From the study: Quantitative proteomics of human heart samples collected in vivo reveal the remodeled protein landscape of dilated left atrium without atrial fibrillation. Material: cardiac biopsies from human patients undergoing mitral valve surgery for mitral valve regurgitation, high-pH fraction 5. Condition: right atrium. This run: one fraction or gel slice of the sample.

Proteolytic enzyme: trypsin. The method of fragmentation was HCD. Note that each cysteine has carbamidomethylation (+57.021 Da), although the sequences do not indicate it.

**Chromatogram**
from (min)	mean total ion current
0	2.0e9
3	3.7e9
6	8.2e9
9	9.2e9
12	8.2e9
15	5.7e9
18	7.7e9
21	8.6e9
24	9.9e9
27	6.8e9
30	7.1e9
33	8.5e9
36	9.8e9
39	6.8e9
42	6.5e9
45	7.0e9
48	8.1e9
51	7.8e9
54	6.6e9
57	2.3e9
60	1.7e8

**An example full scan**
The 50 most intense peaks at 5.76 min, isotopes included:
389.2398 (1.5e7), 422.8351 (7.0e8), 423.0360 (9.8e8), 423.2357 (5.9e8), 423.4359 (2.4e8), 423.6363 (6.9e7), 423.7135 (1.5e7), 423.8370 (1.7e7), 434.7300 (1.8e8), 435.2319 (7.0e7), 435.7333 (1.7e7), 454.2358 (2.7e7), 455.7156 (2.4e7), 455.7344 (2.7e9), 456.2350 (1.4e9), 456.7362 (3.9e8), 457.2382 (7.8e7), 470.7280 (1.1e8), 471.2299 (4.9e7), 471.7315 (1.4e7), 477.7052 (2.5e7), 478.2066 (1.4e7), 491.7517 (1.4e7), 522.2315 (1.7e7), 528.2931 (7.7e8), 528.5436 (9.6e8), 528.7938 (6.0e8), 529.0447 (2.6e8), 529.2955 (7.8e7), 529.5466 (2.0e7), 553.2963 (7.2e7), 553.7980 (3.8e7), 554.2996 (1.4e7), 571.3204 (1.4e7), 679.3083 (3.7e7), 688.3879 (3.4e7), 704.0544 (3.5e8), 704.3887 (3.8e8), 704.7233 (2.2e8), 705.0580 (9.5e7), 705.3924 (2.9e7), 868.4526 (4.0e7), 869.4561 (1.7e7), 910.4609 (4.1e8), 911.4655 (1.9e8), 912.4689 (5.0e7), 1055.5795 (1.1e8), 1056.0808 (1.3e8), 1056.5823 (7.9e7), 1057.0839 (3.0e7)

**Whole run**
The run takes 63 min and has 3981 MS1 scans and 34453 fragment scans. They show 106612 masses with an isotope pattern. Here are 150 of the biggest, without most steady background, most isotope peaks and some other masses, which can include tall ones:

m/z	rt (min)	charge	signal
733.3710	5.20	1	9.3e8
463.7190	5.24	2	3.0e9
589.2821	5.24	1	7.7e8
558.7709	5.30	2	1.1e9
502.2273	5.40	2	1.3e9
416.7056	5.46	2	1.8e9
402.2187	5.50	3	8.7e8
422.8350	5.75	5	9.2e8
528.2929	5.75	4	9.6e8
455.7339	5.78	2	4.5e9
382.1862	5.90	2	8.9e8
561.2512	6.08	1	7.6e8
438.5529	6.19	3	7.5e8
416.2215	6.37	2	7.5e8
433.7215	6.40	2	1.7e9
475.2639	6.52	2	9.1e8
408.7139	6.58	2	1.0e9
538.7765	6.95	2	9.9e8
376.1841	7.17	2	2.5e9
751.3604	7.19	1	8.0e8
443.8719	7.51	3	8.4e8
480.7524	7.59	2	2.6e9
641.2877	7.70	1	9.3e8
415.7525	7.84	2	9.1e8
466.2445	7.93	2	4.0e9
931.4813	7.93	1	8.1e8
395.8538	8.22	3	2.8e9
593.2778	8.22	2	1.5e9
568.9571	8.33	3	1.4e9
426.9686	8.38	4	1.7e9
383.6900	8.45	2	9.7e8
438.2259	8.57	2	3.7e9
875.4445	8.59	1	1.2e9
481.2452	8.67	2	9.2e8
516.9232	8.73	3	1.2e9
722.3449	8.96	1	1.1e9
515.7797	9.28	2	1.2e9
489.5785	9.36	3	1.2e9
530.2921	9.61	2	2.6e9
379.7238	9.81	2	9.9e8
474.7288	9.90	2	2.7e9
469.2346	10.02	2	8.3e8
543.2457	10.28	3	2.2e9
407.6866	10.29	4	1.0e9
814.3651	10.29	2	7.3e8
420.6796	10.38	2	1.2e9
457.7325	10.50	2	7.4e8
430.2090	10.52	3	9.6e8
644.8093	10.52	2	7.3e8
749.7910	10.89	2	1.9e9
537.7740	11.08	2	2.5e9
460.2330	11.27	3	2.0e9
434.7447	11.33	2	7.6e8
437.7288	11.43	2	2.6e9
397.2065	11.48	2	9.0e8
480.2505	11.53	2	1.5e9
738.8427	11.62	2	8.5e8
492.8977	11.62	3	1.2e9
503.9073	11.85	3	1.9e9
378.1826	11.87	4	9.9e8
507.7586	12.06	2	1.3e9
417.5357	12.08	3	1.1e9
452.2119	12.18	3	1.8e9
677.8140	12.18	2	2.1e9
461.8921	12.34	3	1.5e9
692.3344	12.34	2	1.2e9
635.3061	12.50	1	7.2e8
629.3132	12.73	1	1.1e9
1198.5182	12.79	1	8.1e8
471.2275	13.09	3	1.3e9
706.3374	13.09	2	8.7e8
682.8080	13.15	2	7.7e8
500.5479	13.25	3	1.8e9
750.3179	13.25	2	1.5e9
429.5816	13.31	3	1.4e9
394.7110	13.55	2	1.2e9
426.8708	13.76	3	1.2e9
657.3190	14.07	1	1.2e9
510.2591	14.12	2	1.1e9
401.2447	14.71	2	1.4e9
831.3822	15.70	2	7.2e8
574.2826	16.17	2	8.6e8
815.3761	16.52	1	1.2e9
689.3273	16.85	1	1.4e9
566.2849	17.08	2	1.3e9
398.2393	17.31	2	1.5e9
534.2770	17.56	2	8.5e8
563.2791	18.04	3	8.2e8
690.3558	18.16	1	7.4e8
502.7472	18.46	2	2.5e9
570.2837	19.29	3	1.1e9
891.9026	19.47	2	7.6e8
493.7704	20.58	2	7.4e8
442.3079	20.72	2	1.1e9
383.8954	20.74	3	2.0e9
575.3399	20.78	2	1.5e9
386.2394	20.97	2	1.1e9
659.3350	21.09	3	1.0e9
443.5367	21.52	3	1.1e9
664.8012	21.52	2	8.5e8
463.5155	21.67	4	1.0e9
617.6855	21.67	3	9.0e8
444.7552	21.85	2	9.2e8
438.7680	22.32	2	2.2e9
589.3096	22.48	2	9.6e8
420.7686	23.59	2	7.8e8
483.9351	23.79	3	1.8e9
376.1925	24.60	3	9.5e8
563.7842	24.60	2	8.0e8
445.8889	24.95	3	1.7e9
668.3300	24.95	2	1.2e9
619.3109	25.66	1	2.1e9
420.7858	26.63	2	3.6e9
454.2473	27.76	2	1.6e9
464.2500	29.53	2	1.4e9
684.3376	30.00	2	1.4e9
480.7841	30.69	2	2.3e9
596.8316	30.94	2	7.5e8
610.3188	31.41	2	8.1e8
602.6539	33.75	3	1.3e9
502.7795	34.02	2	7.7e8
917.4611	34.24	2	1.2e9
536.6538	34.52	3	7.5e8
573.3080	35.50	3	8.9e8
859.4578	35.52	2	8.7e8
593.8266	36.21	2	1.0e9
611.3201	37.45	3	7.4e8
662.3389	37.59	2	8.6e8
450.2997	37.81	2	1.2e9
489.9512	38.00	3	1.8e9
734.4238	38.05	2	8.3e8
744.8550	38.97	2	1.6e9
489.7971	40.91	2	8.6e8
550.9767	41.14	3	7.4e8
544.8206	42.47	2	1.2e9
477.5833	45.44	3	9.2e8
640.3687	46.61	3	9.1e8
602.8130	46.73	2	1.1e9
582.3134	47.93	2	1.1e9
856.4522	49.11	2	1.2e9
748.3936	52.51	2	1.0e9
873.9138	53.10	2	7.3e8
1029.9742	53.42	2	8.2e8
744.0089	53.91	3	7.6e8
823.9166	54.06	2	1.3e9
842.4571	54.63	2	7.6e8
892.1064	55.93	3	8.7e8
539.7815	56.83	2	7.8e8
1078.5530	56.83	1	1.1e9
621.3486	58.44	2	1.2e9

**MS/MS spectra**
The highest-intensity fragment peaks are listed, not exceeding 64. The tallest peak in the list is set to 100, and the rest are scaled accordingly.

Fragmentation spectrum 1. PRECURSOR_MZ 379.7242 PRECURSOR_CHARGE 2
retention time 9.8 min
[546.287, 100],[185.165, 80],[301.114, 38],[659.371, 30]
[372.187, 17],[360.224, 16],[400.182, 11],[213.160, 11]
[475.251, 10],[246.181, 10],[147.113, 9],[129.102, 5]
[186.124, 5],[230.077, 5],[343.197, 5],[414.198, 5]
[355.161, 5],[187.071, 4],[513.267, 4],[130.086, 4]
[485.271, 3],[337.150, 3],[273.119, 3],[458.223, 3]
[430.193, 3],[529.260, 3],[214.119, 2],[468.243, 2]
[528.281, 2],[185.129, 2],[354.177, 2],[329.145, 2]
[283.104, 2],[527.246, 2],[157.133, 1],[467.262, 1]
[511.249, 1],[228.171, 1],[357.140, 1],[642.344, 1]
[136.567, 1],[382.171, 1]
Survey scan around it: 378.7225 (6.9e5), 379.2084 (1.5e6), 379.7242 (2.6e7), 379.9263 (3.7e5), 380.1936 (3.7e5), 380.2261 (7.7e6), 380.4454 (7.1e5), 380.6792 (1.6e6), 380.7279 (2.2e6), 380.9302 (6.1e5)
Candidates, best first:
1) VIADNVK, very high, 99%
Matched peaks: 147.113 -> y1+; 246.181 -> y2+; 360.224 -> y3+; 475.251 -> y4+; 546.287 -> y5+; 659.371 -> y6+; 213.160 -> b2+; 513.267 -> b5+; 129.102 -> y1-H2O+; 130.086 -> y1-NH3+; 228.171 -> y2-H2O+; 343.197 -> y3-NH3+; 458.223 -> y4-NH3+; 528.281 -> y5-H2O+; 529.260 -> y5-NH3+; 642.344 -> y6-NH3+; 185.165 -> a2+; 485.271 -> a5+; 157.133 -> internal IA-CO; 185.129 -> internal IA; 186.124 -> internal NV-CO; 187.071 -> internal AD; 214.119 -> internal NV; 230.077 -> internal DN; 301.114 -> internal ADN; 329.145 -> internal DNV; 400.182 -> internal ADNV; 414.198 -> internal IADN

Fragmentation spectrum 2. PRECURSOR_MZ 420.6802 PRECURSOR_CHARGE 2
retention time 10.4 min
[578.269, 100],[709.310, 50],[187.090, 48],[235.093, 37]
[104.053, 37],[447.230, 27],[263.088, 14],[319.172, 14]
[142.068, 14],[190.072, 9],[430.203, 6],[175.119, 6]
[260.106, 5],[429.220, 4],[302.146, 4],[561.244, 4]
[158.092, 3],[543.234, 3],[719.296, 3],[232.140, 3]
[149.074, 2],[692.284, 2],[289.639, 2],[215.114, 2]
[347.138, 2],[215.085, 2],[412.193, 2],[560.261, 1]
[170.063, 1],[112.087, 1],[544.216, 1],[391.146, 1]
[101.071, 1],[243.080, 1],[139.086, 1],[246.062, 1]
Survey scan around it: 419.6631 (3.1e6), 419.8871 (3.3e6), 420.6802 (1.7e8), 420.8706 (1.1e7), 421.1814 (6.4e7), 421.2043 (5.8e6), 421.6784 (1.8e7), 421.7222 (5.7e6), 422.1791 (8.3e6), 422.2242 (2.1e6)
Candidates, best first:
1) MMMQSGR, very high, 99%
Matched peaks: 175.119 -> y1+; 232.140 -> y2+; 319.172 -> y3+; 447.230 -> y4+; 578.269 -> y5+; 289.639 -> y5++; 709.310 -> y6+; 263.088 -> b2+; 158.092 -> y1-NH3+; 215.114 -> y2-NH3+; 302.146 -> y3-NH3+; 429.220 -> y4-H2O+; 430.203 -> y4-NH3+; 560.261 -> y5-H2O+; 561.244 -> y5-NH3+; 692.284 -> y6-NH3+; 235.093 -> a2+; 260.106 -> internal MQ; 347.138 -> internal MQS; 391.146 -> internal MMQ; 101.071 -> Imm-Q; 104.053 -> Imm-M; 112.087 -> Imm-R-NH3

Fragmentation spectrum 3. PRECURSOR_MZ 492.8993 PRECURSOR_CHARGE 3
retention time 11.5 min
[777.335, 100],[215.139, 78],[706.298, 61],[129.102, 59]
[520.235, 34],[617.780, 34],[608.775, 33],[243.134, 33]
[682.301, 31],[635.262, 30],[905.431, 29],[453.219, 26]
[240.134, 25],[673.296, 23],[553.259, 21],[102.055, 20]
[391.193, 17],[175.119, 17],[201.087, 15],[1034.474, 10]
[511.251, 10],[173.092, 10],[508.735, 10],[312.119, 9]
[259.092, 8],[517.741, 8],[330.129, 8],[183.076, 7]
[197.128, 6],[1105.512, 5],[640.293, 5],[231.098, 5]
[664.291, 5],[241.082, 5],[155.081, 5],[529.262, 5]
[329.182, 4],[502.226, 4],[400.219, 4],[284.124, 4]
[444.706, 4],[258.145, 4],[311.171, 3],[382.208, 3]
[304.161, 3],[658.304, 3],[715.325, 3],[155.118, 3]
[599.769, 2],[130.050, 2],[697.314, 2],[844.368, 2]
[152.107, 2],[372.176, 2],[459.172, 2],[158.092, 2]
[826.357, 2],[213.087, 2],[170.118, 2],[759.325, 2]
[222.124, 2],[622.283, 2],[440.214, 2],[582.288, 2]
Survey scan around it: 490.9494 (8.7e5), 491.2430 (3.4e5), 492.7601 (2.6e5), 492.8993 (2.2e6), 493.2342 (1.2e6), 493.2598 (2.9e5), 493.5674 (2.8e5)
Candidates, best first:
1) LEEAEKAADESER, very high, 99%
Matched peaks: 175.119 -> y1+; 304.161 -> y2+; 391.193 -> y3+; 520.235 -> y4+; 635.262 -> y5+; 706.298 -> y6+; 777.335 -> y7+; 905.431 -> y8+; 453.219 -> y8++; 1034.474 -> y9+; 517.741 -> y9++; 1105.512 -> y10+; 553.259 -> y10++; 617.780 -> y11++; 682.301 -> y12++; 243.134 -> b2+; 372.176 -> b3+; 158.092 -> y1-NH3+; 502.226 -> y4-H2O+; 759.325 -> y7-H2O+; 444.706 -> y8-NH3++; 508.735 -> y9-H2O++; 608.775 -> y11-H2O++; 673.296 -> y12-H2O++; 215.139 -> a2+; 173.092 -> internal EA-CO; 183.076 -> internal EA-H2O; 201.087 -> internal EA; 231.098 -> internal EE-CO; 240.134 -> internal EK-H2O; 241.082 -> internal EE-H2O; 258.145 -> internal EK; 259.092 -> internal EE; 311.171 -> internal AEK-H2O; 312.119 -> internal EEA-H2O; 329.182 -> internal AEK; 330.129 -> internal EEA; 400.219 -> internal AEKA; 459.172 -> internal EEAE; 102.055 -> Imm-E

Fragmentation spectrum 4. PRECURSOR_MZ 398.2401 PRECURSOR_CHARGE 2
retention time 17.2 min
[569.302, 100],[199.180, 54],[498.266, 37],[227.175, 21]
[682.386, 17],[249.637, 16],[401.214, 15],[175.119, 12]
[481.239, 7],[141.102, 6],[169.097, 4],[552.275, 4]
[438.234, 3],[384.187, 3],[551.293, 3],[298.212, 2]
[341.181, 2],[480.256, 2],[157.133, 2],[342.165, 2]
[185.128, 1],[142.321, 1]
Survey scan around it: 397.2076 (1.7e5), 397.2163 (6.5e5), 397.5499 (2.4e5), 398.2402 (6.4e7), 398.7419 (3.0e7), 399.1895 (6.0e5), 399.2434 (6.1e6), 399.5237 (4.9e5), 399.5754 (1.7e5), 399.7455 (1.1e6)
Candidates, best first:
1) IIAPPER, very high, 99%
Matched peaks: 175.119 -> y1+; 401.214 -> y3+; 498.266 -> y4+; 249.637 -> y4++; 569.302 -> y5+; 682.386 -> y6+; 227.175 -> b2+; 298.212 -> b3+; 384.187 -> y3-NH3+; 480.256 -> y4-H2O+; 481.239 -> y4-NH3+; 551.293 -> y5-H2O+; 552.275 -> y5-NH3+; 199.180 -> a2+; 141.102 -> internal AP-CO; 157.133 -> internal IA-CO; 169.097 -> internal AP; 185.128 -> internal IA

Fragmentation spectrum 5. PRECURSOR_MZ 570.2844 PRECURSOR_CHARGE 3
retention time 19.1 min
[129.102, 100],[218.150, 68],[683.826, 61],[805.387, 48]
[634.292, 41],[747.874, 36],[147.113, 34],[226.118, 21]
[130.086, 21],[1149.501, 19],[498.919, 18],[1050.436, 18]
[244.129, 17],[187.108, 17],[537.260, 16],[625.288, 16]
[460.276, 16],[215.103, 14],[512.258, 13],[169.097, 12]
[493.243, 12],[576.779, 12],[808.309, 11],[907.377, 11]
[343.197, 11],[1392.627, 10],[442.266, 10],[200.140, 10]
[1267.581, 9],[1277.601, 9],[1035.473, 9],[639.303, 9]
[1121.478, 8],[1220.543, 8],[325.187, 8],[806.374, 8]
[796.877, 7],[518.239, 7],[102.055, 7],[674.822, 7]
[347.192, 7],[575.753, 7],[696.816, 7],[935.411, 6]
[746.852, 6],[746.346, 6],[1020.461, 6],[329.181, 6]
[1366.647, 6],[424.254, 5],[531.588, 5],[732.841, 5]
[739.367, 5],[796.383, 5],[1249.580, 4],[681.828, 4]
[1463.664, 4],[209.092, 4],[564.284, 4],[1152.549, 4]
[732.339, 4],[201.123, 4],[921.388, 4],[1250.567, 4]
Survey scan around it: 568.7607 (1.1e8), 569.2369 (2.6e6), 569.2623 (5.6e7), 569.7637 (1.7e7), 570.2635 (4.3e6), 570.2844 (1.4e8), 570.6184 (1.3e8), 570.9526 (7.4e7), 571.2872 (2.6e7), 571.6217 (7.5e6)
Candidates, best first:
1) VDKVDEERYDIEAK, very high, 99%
Matched peaks: 147.113 -> y1+; 218.150 -> y2+; 347.192 -> y3+; 460.276 -> y4+; 512.258 -> y8++; 1152.549 -> y9+; 576.779 -> y9++; 1267.581 -> y10+; 634.292 -> y10++; 1366.647 -> y11+; 683.826 -> y11++; 747.874 -> y12++; 498.919 -> y12+++; 805.387 -> y13++; 537.260 -> y13+++; 215.103 -> b2+; 343.197 -> b3+; 442.266 -> b4+; 625.288 -> b10++; 681.828 -> b11++; 746.346 -> b12++; 129.102 -> y1-H2O+; 130.086 -> y1-NH3+; 200.140 -> y2-H2O+; 201.123 -> y2-NH3+; 329.181 -> y3-H2O+; 674.822 -> y11-H2O++; 739.367 -> y12-NH3++; 796.383 -> y13-H2O++; 796.877 -> y13-NH3++; 325.187 -> b3-H2O+; 424.254 -> b4-H2O+; 187.108 -> a2+; 564.284 -> precursor-H2O+++; 244.129 -> internal DK; 102.055 -> Imm-E; 746.852 -> b12++ isotope

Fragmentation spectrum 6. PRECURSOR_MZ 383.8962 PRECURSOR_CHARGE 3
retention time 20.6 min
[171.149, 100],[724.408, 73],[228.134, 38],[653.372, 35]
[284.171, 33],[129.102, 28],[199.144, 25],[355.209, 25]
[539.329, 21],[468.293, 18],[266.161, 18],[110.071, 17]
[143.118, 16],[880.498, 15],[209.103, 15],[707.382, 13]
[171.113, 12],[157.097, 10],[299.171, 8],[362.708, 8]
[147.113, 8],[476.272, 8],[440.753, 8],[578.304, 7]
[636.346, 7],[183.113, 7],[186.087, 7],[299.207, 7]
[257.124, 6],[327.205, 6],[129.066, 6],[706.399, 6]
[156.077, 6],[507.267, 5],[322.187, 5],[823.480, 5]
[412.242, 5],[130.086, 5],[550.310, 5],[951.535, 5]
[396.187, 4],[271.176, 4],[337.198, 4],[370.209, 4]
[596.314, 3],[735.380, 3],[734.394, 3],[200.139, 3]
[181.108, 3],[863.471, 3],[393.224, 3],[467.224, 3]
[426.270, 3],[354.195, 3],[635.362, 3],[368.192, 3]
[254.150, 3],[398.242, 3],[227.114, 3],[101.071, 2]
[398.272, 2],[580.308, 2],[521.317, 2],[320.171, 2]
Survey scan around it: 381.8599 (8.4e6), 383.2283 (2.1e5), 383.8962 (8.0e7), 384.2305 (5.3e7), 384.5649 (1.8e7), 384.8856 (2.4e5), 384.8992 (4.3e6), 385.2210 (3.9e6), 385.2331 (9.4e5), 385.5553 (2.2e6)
Candidates, best first:
1) VVAGVANALAHK, very high, 99%
Matched peaks: 147.113 -> y1+; 284.171 -> y2+; 355.209 -> y3+; 468.293 -> y4+; 539.329 -> y5+; 653.372 -> y6+; 724.408 -> y7+; 362.708 -> y7++; 823.480 -> y8+; 412.242 -> y8++; 880.498 -> y9+; 440.753 -> y9++; 951.535 -> y10+; 476.272 -> y10++; 199.144 -> b2+; 327.205 -> b4+; 426.270 -> b5+; 129.102 -> y1-H2O+; 130.086 -> y1-NH3+; 266.161 -> y2-H2O+; 337.198 -> y3-H2O+; 636.346 -> y6-NH3+; 707.382 -> y7-NH3+; 354.195 -> y7-NH3++; 863.471 -> y9-NH3+; 171.149 -> a2+; 299.207 -> a4+; 101.071 -> internal AG-CO; 129.066 -> internal AG; 143.118 -> internal VA-CO; 157.097 -> internal GV; 171.113 -> internal VA; 181.108 -> internal AH-CO; 186.087 -> internal AN; 209.103 -> internal AH; 228.134 -> internal VAG; 257.124 -> internal ANA; 299.171 -> internal NAL; 322.187 -> internal LAH; 370.209 -> internal ANAL; 393.224 -> internal ALAH; 110.071 -> Imm-H

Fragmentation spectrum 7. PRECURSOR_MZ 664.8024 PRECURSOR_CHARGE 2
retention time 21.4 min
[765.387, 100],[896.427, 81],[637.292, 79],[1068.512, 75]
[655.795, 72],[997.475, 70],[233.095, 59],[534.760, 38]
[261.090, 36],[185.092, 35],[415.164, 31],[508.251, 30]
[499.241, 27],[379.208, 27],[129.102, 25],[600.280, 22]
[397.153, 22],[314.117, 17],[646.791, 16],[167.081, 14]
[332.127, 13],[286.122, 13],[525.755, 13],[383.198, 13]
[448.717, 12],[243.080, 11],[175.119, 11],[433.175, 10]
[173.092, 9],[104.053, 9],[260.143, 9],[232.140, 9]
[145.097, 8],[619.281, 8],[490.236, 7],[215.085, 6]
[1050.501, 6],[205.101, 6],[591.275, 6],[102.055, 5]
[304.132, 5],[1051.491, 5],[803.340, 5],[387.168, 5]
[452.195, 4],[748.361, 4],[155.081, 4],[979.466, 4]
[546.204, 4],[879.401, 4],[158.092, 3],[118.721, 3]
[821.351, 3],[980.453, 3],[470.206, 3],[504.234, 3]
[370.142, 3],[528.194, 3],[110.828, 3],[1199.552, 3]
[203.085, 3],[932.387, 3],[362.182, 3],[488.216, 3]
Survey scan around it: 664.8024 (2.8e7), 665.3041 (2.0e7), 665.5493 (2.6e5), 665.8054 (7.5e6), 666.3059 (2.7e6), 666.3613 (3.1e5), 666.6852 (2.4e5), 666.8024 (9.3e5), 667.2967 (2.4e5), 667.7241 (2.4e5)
Candidates, best first:
1) EMATMKEEFGR, very high, 99%
Matched peaks: 175.119 -> y1+; 232.140 -> y2+; 379.208 -> y3+; 508.251 -> y4+; 637.292 -> y5+; 765.387 -> y6+; 383.198 -> y6++; 896.427 -> y7+; 448.717 -> y7++; 997.475 -> y8+; 499.241 -> y8++; 1068.512 -> y9+; 534.760 -> y9++; 1199.552 -> y10+; 600.280 -> y10++; 261.090 -> b2+; 332.127 -> b3+; 433.175 -> b4+; 821.351 -> b7+; 158.092 -> y1-NH3+; 362.182 -> y3-NH3+; 490.236 -> y4-H2O+; 619.281 -> y5-H2O+; 748.361 -> y6-NH3+; 879.401 -> y7-NH3+; 979.466 -> y8-H2O+; 980.453 -> y8-NH3+; 1050.501 -> y9-H2O+; 1051.491 -> y9-NH3+; 525.755 -> y9-H2O++; 591.275 -> y10-H2O++; 243.080 -> b2-H2O+; 314.117 -> b3-H2O+; 415.164 -> b4-H2O+; 546.204 -> b5-H2O+; 803.340 -> b7-H2O+; 932.387 -> b8-H2O+; 102.055 -> a1+; 233.095 -> a2+; 304.132 -> a3+; 655.795 -> precursor-H2O++; 145.097 -> internal AT-CO; 155.081 -> internal AT-H2O; 173.092 -> internal AT; 203.085 -> internal MA; 260.143 -> internal MK; 104.053 -> Imm-M

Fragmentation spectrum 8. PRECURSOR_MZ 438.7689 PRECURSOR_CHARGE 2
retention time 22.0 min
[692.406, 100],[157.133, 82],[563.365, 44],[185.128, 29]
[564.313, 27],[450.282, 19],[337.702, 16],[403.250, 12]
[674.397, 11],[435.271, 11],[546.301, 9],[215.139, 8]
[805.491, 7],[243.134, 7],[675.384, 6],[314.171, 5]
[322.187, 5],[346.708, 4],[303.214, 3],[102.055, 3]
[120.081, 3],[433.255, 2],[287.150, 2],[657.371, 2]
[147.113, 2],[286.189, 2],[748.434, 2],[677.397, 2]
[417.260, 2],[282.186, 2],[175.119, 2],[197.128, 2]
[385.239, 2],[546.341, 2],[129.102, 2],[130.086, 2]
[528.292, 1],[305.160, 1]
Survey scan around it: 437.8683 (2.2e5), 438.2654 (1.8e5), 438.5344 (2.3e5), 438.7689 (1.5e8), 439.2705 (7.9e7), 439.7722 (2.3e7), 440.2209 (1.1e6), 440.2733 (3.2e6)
Candidates, best first:
1) ALELFRK, very high, 99%
Matched peaks: 147.113 -> y1+; 303.214 -> y2+; 450.282 -> y3+; 563.365 -> y4+; 282.186 -> y4++; 692.406 -> y5+; 346.708 -> y5++; 805.491 -> y6+; 403.250 -> y6++; 185.128 -> b2+; 314.171 -> b3+; 129.102 -> y1-H2O+; 130.086 -> y1-NH3+; 286.189 -> y2-NH3+; 433.255 -> y3-NH3+; 546.341 -> y4-NH3+; 674.397 -> y5-H2O+; 675.384 -> y5-NH3+; 337.702 -> y5-H2O++; 157.133 -> a2+; 215.139 -> internal LE-CO; 243.134 -> internal LE; 417.260 -> internal LFR; 546.301 -> internal ELFR; 102.055 -> Imm-E; 120.081 -> Imm-F

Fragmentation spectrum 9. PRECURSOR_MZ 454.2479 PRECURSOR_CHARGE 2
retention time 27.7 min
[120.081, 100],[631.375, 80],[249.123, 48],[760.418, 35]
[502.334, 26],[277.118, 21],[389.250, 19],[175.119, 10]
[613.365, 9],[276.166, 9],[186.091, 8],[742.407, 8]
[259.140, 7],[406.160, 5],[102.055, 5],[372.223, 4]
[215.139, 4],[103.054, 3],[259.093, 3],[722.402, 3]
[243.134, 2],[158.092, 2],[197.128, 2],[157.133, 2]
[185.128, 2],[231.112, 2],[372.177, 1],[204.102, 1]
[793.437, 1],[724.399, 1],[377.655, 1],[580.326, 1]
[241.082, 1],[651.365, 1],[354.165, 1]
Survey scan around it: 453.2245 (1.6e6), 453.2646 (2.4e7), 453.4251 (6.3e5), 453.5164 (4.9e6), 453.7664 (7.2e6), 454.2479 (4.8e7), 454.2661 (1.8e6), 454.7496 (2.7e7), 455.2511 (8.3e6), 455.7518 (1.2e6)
Candidates, best first:
1) FEEILTR, very high, 99%
Matched peaks: 175.119 -> y1+; 276.166 -> y2+; 389.250 -> y3+; 502.334 -> y4+; 631.375 -> y5+; 760.418 -> y6+; 277.118 -> b2+; 406.160 -> b3+; 158.092 -> y1-NH3+; 259.140 -> y2-NH3+; 372.223 -> y3-NH3+; 613.365 -> y5-H2O+; 742.407 -> y6-H2O+; 249.123 -> a2+; 197.128 -> internal LT-H2O; 215.139 -> internal LT; 241.082 -> internal EE-H2O; 243.134 -> internal EI; 259.093 -> internal EE; 354.165 -> internal EEI-H2O; 372.177 -> internal EEI; 102.055 -> Imm-E; 120.081 -> Imm-F

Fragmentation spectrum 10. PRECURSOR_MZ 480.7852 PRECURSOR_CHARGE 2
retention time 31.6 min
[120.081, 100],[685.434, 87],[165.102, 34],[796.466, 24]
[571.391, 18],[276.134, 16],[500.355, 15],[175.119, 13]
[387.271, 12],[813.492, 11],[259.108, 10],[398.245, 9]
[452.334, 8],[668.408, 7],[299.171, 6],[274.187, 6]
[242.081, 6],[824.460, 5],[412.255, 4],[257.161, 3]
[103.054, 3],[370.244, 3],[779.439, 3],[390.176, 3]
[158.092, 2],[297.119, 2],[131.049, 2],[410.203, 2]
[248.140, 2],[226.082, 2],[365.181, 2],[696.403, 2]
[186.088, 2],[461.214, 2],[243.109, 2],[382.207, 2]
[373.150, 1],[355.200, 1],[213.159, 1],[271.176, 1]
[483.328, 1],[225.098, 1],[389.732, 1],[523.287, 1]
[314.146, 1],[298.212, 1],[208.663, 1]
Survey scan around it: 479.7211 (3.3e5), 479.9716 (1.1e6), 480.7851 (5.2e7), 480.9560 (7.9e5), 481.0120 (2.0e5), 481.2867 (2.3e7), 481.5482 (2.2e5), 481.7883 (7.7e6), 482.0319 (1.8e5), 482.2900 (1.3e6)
Candidates, best first:
1) FQNALLVR, low, 50%
2) FQNALIVR, low, 50%
I/L variants: identical fragment masses.
Matched peaks for the leading candidate: 175.119 -> y1+; 274.187 -> y2+; 387.271 -> y3+; 500.355 -> y4+; 571.391 -> y5+; 685.434 -> y6+; 813.492 -> y7+; 276.134 -> b2+; 390.176 -> b3+; 461.214 -> b4+; 158.092 -> y1-NH3+; 257.161 -> y2-NH3+; 370.244 -> y3-NH3+; 483.328 -> y4-NH3+; 668.408 -> y6-NH3+; 796.466 -> y7-NH3+; 259.108 -> b2-NH3+; 373.150 -> b3-NH3+; 248.140 -> a2+; 186.088 -> internal NA; 213.159 -> internal LV; 243.109 -> internal QN; 298.212 -> internal ALL; 299.171 -> internal NAL; 314.146 -> internal QNA; 412.255 -> internal NALL; 120.081 -> Imm-F

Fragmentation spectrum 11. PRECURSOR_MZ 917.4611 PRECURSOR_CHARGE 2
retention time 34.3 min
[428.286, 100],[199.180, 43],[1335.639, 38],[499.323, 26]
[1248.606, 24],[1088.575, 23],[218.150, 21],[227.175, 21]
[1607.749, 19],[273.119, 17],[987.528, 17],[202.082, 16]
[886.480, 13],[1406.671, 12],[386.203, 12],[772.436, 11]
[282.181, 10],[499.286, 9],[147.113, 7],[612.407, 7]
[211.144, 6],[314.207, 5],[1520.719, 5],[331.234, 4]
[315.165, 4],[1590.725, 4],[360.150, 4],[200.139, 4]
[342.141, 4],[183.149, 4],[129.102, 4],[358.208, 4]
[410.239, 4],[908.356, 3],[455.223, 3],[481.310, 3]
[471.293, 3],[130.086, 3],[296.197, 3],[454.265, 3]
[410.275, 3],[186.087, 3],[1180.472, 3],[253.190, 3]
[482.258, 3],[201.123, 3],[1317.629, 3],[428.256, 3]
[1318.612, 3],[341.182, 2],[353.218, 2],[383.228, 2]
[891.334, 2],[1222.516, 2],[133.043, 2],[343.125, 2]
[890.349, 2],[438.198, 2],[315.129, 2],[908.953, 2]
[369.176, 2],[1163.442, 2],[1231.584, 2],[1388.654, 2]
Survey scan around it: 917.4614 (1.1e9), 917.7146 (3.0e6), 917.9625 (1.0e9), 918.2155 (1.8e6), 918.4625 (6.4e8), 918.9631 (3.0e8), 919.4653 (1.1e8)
Candidates, best first:
1) IISNASCTTNCLAPLAK, very high, 99%
Matched peaks: 147.113 -> y1+; 218.150 -> y2+; 331.234 -> y3+; 428.286 -> y4+; 499.323 -> y5+; 612.407 -> y6+; 772.436 -> y7+; 886.480 -> y8+; 987.528 -> y9+; 1088.575 -> y10+; 1248.606 -> y11+; 1335.639 -> y12+; 1406.671 -> y13+; 1520.719 -> y14+; 1607.749 -> y15+; 227.175 -> b2+; 314.207 -> b3+; 499.286 -> b5+; 1222.516 -> b11+; 129.102 -> y1-H2O+; 130.086 -> y1-NH3+; 200.139 -> y2-H2O+; 201.123 -> y2-NH3+; 410.275 -> y4-H2O+; 1231.584 -> y11-NH3+; 1317.629 -> y12-H2O+; 1318.612 -> y12-NH3+; 1590.725 -> y15-NH3+; 296.197 -> b3-H2O+; 410.239 -> b4-H2O+; 482.258 -> b5-NH3+; 199.180 -> a2+; 471.293 -> a5+; 908.953 -> precursor-NH3++; 183.149 -> internal PL-CO; 186.087 -> internal NA; 202.082 -> internal SN; 211.144 -> internal PL; 273.119 -> internal SNA; 282.181 -> internal LAP; 315.165 -> internal ISN; 353.218 -> internal APLA; 360.150 -> internal SNAS; 386.203 -> internal ISNA; 133.043 -> Imm-C(cam)

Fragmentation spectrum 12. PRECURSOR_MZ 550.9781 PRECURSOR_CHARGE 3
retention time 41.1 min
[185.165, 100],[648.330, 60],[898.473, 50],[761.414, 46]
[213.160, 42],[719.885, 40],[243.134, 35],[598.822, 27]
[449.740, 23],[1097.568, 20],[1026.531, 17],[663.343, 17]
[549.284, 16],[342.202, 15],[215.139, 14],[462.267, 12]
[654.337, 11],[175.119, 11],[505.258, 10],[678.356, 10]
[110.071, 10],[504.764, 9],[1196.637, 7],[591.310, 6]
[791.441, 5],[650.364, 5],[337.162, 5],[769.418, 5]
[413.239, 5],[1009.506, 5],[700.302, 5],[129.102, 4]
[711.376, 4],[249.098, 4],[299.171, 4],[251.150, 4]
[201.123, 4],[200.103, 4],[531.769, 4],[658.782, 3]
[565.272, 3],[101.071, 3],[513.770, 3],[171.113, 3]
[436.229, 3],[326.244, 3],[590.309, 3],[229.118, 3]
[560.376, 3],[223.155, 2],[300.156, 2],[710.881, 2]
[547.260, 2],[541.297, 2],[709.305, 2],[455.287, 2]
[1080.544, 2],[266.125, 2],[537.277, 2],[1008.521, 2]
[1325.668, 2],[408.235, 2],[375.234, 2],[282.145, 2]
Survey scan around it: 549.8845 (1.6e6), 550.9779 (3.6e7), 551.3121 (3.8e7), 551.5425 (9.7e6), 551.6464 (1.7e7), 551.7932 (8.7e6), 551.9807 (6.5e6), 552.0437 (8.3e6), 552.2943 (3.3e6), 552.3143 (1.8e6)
Candidates, best first:
1) LVLEVAQHLGESTVR, very high, 99%
Matched peaks: 175.119 -> y1+; 375.234 -> y3+; 462.267 -> y4+; 591.310 -> y5+; 648.330 -> y6+; 761.414 -> y7+; 898.473 -> y8+; 449.740 -> y8++; 1026.531 -> y9+; 513.770 -> y9++; 1097.568 -> y10+; 549.284 -> y10++; 1196.637 -> y11+; 598.822 -> y11++; 1325.668 -> y12+; 663.343 -> y12++; 719.885 -> y13++; 769.418 -> y14++; 213.160 -> b2+; 326.244 -> b3+; 455.287 -> b4+; 1008.521 -> y9-H2O+; 1009.506 -> y9-NH3+; 504.764 -> y9-H2O++; 505.258 -> y9-NH3++; 1080.544 -> y10-NH3+; 590.309 -> y11-NH3++; 654.337 -> y12-H2O++; 710.881 -> y13-H2O++; 711.376 -> y13-NH3++; 185.165 -> a2+; 171.113 -> internal VA; 200.103 -> internal AQ; 201.123 -> internal TV; 215.139 -> internal LE-CO; 223.155 -> internal HL-CO; 229.118 -> internal EV; 243.134 -> internal LE; 251.150 -> internal HL; 266.125 -> internal QH; 282.145 -> internal EVA-H2O; 299.171 -> internal VAQ; 300.156 -> internal EVA; 337.162 -> internal AQH; 342.202 -> internal VLE; 413.239 -> internal LEVA; 436.229 -> internal VAQH; 101.071 -> Imm-Q; 110.071 -> Imm-H

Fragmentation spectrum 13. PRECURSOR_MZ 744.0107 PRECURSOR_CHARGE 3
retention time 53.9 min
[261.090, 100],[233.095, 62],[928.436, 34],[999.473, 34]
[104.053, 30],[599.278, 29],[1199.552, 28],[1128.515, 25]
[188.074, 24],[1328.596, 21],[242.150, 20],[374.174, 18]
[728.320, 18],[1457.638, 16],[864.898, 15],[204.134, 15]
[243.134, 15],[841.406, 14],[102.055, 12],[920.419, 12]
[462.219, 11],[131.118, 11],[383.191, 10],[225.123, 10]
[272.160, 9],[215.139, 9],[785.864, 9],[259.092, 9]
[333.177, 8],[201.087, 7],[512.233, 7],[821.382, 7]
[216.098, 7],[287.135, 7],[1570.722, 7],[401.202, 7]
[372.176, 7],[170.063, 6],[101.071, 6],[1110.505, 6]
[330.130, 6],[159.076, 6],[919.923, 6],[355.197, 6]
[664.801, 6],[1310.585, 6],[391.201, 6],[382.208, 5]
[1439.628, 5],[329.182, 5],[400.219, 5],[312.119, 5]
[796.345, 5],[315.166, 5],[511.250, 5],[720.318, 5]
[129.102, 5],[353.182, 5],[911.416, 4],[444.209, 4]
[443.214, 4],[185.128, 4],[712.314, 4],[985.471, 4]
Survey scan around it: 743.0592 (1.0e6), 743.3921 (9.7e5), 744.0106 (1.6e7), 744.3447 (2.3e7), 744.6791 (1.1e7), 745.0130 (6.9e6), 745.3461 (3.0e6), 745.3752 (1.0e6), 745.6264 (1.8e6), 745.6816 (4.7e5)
Candidates, best first:
1) MELQSALEEAEASLEHEEGK, very high, 99%
Matched peaks: 204.134 -> y2+; 333.177 -> y3+; 462.219 -> y4+; 599.278 -> y5+; 728.320 -> y6+; 841.406 -> y7+; 928.436 -> y8+; 999.473 -> y9+; 1128.515 -> y10+; 1199.552 -> y11+; 1328.596 -> y12+; 664.801 -> y12++; 1457.638 -> y13+; 1570.722 -> y14+; 785.864 -> y14++; 821.382 -> y15++; 864.898 -> y16++; 985.471 -> y18++; 261.090 -> b2+; 374.174 -> b3+; 129.102 -> y1-H2O+; 315.166 -> y3-H2O+; 444.209 -> y4-H2O+; 911.416 -> y8-NH3+; 1110.505 -> y10-H2O+; 1310.585 -> y12-H2O+; 1439.628 -> y13-H2O+; 720.318 -> y13-H2O++; 919.923 -> y17-H2O++; 920.419 -> y17-NH3++; 233.095 -> a2+; 159.076 -> internal SA; 185.128 -> internal AL; 201.087 -> internal EA; 215.139 -> internal EL-CO; 216.098 -> internal QS; 225.123 -> internal EL-H2O; 242.150 -> internal LQ; 243.134 -> internal EL; 259.092 -> internal EE; 272.160 -> internal SAL; 287.135 -> internal QSA; 312.119 -> internal EEA-H2O; 329.182 -> internal LQS; 330.130 -> internal EEA; 372.176 -> internal LEE; 400.219 -> internal LQSA; 401.202 -> internal SALE; 443.214 -> internal ALEE; 101.071 -> Imm-Q; 102.055 -> Imm-E; 104.053 -> Imm-M

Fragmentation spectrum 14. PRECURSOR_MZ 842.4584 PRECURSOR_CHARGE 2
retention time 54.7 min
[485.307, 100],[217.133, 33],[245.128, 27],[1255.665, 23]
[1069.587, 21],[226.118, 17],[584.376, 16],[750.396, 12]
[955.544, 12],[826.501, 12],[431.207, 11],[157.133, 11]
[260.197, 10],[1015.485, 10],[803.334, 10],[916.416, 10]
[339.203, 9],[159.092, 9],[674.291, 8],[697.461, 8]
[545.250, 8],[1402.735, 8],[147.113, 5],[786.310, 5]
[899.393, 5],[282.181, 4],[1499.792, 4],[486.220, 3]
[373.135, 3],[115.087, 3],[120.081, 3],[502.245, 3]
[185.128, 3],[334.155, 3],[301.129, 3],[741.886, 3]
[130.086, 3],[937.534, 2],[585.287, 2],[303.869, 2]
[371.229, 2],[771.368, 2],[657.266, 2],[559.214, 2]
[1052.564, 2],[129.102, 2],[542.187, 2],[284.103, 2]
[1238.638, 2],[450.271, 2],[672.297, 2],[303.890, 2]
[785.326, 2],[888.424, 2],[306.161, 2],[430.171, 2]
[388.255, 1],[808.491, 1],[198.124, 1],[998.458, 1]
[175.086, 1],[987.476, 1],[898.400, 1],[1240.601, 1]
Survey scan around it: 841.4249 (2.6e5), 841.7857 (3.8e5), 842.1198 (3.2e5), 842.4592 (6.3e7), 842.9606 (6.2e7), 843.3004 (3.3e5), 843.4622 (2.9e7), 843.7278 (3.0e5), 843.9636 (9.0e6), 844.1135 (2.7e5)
Candidates, best first:
1) ALPFWNEEIVPQIK, very high, 99%
Matched peaks: 147.113 -> y1+; 260.197 -> y2+; 388.255 -> y3+; 485.307 -> y4+; 584.376 -> y5+; 697.461 -> y6+; 826.501 -> y7+; 955.544 -> y8+; 1069.587 -> y9+; 1255.665 -> y10+; 1402.735 -> y11+; 1499.792 -> y12+; 750.396 -> y12++; 185.128 -> b2+; 282.181 -> b3+; 129.102 -> y1-H2O+; 130.086 -> y1-NH3+; 371.229 -> y3-NH3+; 808.491 -> y7-H2O+; 937.534 -> y8-H2O+; 1052.564 -> y9-NH3+; 1238.638 -> y10-NH3+; 741.886 -> y12-NH3++; 157.133 -> a2+; 198.124 -> internal PQ-CO; 217.133 -> internal PF-CO; 226.118 -> internal PQ; 245.128 -> internal PF; 301.129 -> internal WN; 306.161 -> internal FW-CO; 334.155 -> internal FW; 339.203 -> internal PQI; 373.135 -> internal NEE; 430.171 -> internal WNE; 431.207 -> internal PFW; 486.220 -> internal NEEI; 545.250 -> internal PFWN; 559.214 -> internal WNEE; 674.291 -> internal PFWNE; 803.334 -> internal PFWNEE; 120.081 -> Imm-F; 159.092 -> Imm-W

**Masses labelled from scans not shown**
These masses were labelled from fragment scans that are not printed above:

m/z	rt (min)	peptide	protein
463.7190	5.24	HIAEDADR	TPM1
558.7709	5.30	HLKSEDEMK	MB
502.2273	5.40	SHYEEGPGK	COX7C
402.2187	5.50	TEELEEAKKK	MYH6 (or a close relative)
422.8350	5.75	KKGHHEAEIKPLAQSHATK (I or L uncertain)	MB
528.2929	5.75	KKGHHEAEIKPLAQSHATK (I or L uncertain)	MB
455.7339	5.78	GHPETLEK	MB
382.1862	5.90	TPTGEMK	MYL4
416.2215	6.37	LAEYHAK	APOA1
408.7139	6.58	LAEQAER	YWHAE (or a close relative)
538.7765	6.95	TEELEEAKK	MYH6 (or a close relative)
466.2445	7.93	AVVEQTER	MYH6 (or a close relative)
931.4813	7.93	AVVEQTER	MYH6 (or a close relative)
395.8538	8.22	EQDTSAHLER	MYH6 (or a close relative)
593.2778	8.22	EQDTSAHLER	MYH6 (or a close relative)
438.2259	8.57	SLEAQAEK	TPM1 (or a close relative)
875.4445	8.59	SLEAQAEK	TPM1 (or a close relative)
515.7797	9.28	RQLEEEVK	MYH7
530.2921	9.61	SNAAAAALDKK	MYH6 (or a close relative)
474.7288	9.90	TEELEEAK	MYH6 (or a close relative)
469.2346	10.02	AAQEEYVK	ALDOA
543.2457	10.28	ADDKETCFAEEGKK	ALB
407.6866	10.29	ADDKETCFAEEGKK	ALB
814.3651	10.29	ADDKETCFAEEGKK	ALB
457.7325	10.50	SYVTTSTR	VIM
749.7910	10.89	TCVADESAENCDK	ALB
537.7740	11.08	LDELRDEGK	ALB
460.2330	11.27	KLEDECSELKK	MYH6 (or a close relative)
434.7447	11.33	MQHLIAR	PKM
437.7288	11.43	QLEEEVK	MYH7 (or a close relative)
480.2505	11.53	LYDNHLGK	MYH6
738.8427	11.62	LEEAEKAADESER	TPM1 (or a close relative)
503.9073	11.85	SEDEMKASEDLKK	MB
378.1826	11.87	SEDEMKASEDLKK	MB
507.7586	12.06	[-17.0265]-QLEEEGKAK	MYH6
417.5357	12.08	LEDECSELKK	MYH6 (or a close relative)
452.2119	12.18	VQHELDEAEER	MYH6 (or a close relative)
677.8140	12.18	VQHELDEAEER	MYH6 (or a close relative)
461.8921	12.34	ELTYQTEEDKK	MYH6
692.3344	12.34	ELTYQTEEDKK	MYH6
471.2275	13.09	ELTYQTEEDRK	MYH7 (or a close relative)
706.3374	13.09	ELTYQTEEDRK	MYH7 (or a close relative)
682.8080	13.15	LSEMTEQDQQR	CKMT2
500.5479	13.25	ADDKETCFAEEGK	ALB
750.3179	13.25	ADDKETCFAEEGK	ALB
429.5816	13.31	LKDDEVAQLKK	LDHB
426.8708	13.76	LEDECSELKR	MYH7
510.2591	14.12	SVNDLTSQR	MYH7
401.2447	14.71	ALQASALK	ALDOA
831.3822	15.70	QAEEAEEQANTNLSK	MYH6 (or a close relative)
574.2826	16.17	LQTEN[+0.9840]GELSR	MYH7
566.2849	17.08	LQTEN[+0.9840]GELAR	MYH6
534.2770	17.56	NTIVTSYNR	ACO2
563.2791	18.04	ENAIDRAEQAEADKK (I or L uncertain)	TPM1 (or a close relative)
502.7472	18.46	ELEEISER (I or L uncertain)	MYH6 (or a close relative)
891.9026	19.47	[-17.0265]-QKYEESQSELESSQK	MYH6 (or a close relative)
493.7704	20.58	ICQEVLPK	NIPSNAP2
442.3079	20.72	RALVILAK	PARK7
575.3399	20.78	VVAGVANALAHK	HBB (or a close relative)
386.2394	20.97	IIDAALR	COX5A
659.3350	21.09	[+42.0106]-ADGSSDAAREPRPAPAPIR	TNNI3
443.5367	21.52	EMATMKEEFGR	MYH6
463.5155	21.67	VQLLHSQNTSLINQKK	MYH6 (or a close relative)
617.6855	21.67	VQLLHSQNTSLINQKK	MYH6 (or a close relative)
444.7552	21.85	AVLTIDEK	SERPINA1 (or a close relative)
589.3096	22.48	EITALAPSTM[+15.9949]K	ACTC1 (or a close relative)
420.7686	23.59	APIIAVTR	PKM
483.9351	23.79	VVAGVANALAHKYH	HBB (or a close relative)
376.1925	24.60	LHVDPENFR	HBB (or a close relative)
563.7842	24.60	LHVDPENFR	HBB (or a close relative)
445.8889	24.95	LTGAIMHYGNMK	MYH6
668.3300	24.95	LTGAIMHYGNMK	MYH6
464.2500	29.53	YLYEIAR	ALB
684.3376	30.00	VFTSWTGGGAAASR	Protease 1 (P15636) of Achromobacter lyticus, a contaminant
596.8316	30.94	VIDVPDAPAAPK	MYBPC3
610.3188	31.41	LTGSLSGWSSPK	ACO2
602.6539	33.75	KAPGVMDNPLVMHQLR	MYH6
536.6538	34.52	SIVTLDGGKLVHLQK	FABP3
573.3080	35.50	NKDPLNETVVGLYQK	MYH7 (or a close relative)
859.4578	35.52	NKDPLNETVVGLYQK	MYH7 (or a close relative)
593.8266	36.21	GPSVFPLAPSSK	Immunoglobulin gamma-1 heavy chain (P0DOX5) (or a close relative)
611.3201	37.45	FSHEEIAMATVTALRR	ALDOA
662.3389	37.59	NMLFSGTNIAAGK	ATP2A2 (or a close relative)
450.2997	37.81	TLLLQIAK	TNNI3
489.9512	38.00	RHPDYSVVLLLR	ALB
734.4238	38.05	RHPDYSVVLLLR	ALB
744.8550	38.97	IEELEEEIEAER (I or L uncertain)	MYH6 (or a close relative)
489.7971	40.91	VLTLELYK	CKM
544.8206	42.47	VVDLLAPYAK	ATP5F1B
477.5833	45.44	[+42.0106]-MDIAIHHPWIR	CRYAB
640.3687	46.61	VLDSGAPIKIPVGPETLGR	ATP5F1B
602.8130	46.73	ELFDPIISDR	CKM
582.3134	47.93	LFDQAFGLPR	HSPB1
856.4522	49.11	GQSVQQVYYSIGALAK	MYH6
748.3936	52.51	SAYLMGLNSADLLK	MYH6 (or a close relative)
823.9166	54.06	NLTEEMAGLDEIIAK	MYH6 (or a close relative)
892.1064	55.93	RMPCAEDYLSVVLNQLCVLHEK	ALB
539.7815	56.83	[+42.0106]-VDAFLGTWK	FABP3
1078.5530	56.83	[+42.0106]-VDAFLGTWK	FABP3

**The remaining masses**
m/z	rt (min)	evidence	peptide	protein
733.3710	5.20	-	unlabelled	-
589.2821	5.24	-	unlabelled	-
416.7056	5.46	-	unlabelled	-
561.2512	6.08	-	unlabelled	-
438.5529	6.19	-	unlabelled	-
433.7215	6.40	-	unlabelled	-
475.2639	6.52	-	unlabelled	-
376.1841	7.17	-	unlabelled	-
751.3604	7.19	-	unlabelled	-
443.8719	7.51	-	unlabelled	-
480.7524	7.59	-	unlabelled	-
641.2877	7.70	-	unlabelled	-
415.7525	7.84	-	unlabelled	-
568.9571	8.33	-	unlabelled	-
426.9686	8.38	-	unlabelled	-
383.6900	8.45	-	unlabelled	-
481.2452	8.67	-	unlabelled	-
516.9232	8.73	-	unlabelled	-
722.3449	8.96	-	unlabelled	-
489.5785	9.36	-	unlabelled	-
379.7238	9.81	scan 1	VIADNVK	TPI1
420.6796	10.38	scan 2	MMMQSGR	SLC25A4 (or a close relative)
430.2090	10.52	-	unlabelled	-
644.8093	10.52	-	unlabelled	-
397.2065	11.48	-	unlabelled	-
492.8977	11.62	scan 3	LEEAEKAADESER	TPM1 (or a close relative)
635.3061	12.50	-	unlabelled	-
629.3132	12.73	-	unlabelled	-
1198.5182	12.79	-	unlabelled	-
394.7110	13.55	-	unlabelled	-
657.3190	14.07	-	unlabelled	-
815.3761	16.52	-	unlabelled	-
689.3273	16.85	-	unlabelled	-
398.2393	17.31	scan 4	IIAPPER	ACTC1 (or a close relative)
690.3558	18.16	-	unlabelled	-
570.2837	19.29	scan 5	VDKVDEERYDIEAK	TNNI3
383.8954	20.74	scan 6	VVAGVANALAHK	HBB (or a close relative)
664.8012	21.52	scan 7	EMATMKEEFGR	MYH6
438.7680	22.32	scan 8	ALELFRK	MB
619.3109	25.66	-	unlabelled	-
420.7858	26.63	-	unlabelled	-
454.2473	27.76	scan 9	FEEILTR	CKM
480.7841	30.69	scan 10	FQNALLVR (I or L uncertain)	ALB
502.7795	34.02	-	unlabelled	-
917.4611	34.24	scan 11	IISNASCTTNCLAPLAK	GAPDH
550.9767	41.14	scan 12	LVLEVAQHLGESTVR	ATP5F1B
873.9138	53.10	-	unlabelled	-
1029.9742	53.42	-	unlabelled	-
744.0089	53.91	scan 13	MELQSALEEAEASLEHEEGK	MYH7
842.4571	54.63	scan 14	ALPFWNEEIVPQIK	PGAM2 (or a close relative)
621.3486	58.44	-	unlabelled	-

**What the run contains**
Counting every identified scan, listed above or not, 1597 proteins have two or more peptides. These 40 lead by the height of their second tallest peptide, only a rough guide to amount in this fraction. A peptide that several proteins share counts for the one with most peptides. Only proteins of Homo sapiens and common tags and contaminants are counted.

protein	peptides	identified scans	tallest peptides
Tropomyosin alpha-1 chain (TPM1, P09493)	45	120	3.7e9 3.0e9 1.2e9
Myosin-6 (MYH6, P13533)	199	1251	4.0e9 2.8e9 2.7e9
Albumin (ALB, P02768)	94	432	2.5e9 2.4e9 2.3e9
Myoglobin (MB, P02144)	28	135	4.5e9 2.2e9 1.9e9
Hemoglobin subunit beta (HBB, P68871)	16	66	2.0e9 1.8e9 1.6e9
Actin, alpha cardiac muscle 1 (ACTC1, P68032) (or a close relative)	42	204	3.1e9 1.7e9 1.5e9
Myosin-7 (MYH7, P12883)	67	166	2.6e9 1.3e9 1.2e9
ADP/ATP translocase 1 (SLC25A4, P12235)	14	59	1.4e9 1.2e9 2.8e8
Creatine kinase M-type (CKM, P06732)	24	76	1.6e9 1.1e9 8.6e8
Troponin I, cardiac muscle (TNNI3, P19429)	18	57	1.2e9 1.1e9 1.0e9
ATP synthase F(1) complex subunit beta, mitochondrial (ATP5F1B, P06576)	26	99	1.2e9 9.1e8 7.4e8
Myosin light chain 4 (MYL4, P12829)	19	67	1.6e9 8.9e8 3.8e8
Fructose-bisphosphate aldolase A (ALDOA, P04075)	19	84	1.4e9 8.3e8 7.4e8
Aconitate hydratase, mitochondrial (ACO2, Q99798)	37	84	8.5e8 8.1e8 6.4e8
ATP synthase peripheral stalk subunit OSCP, mitochondrial (ATP5PO, P48047)	10	20	1.1e9 7.9e8 3.4e8
Pyruvate kinase PKM (PKM, P14618)	22	63	1.0e9 7.8e8 7.6e8
Creatine kinase S-type, mitochondrial (CKMT2, P17540)	20	90	1.5e9 7.7e8 4.1e8
Fatty acid-binding protein, heart (FABP3, P05413)	13	34	7.8e8 7.5e8 3.4e8
Vimentin (VIM, P08670)	22	48	9.3e8 7.4e8 4.7e8
ATP synthase F(1) complex subunit alpha, mitochondrial (ATP5F1A, P25705)	32	66	7.3e8 6.4e8 5.5e8
Serotransferrin (TF, P02787)	31	68	6.6e8 6.2e8 4.7e8
Apolipoprotein A-I (APOA1, P02647)	19	39	7.5e8 6.2e8 5.6e8
Fumarate hydratase, mitochondrial (FH, P07954)	11	17	7.2e8 5.8e8 2.5e7
Myosin light chain 3 (MYL3, P08590)	7	16	6.3e8 5.6e8 4.8e8
Alpha-1-antitrypsin (SERPINA1, P01009)	15	38	9.2e8 5.4e8 3.5e8
Phosphoglycerate mutase 2 (PGAM2, P15259)	17	48	7.6e8 4.9e8 2.5e8
Myosin-binding protein C, cardiac-type (MYBPC3, Q14896)	46	103	7.5e8 4.8e8 3.7e8
Aspartate aminotransferase, mitochondrial (GOT2, P00505)	28	60	7.0e8 4.8e8 2.7e8
Phosphoglycerate kinase 1 (PGK1, P00558)	17	38	5.9e8 4.8e8 3.8e8
Desmin (DES, P17661)	19	28	4.9e8 4.8e8 2.8e8
Parkinson disease protein 7 (PARK7, Q99497)	11	23	1.1e9 4.8e8 3.5e8
Adenylate kinase isoenzyme 1 (AK1, P00568)	16	33	5.3e8 4.7e8 2.4e8
Transgelin (TAGLN, Q01995)	11	28	5.1e8 4.7e8 1.2e8
Hemoglobin subunit alpha (HBA1, P69905)	16	49	8.9e8 4.6e8 3.3e8
Cytochrome c (CYCS, P99999)	10	18	5.8e8 4.6e8 1.6e8
Triosephosphate isomerase (TPI1, P60174)	13	29	9.9e8 4.5e8 4.0e8
Citrate synthase, mitochondrial (CS, O75390)	20	27	6.0e8 4.5e8 4.4e8
Troponin T, cardiac muscle (TNNT2, P45379)	21	112	4.9e8 4.3e8 3.0e8
Glyceraldehyde-3-phosphate dehydrogenase (GAPDH, P04406)	31	89	1.2e9 4.3e8 3.9e8
Cytochrome c oxidase subunit 5A, mitochondrial (COX5A, P20674)	6	10	1.1e9 4.0e8 5.8e7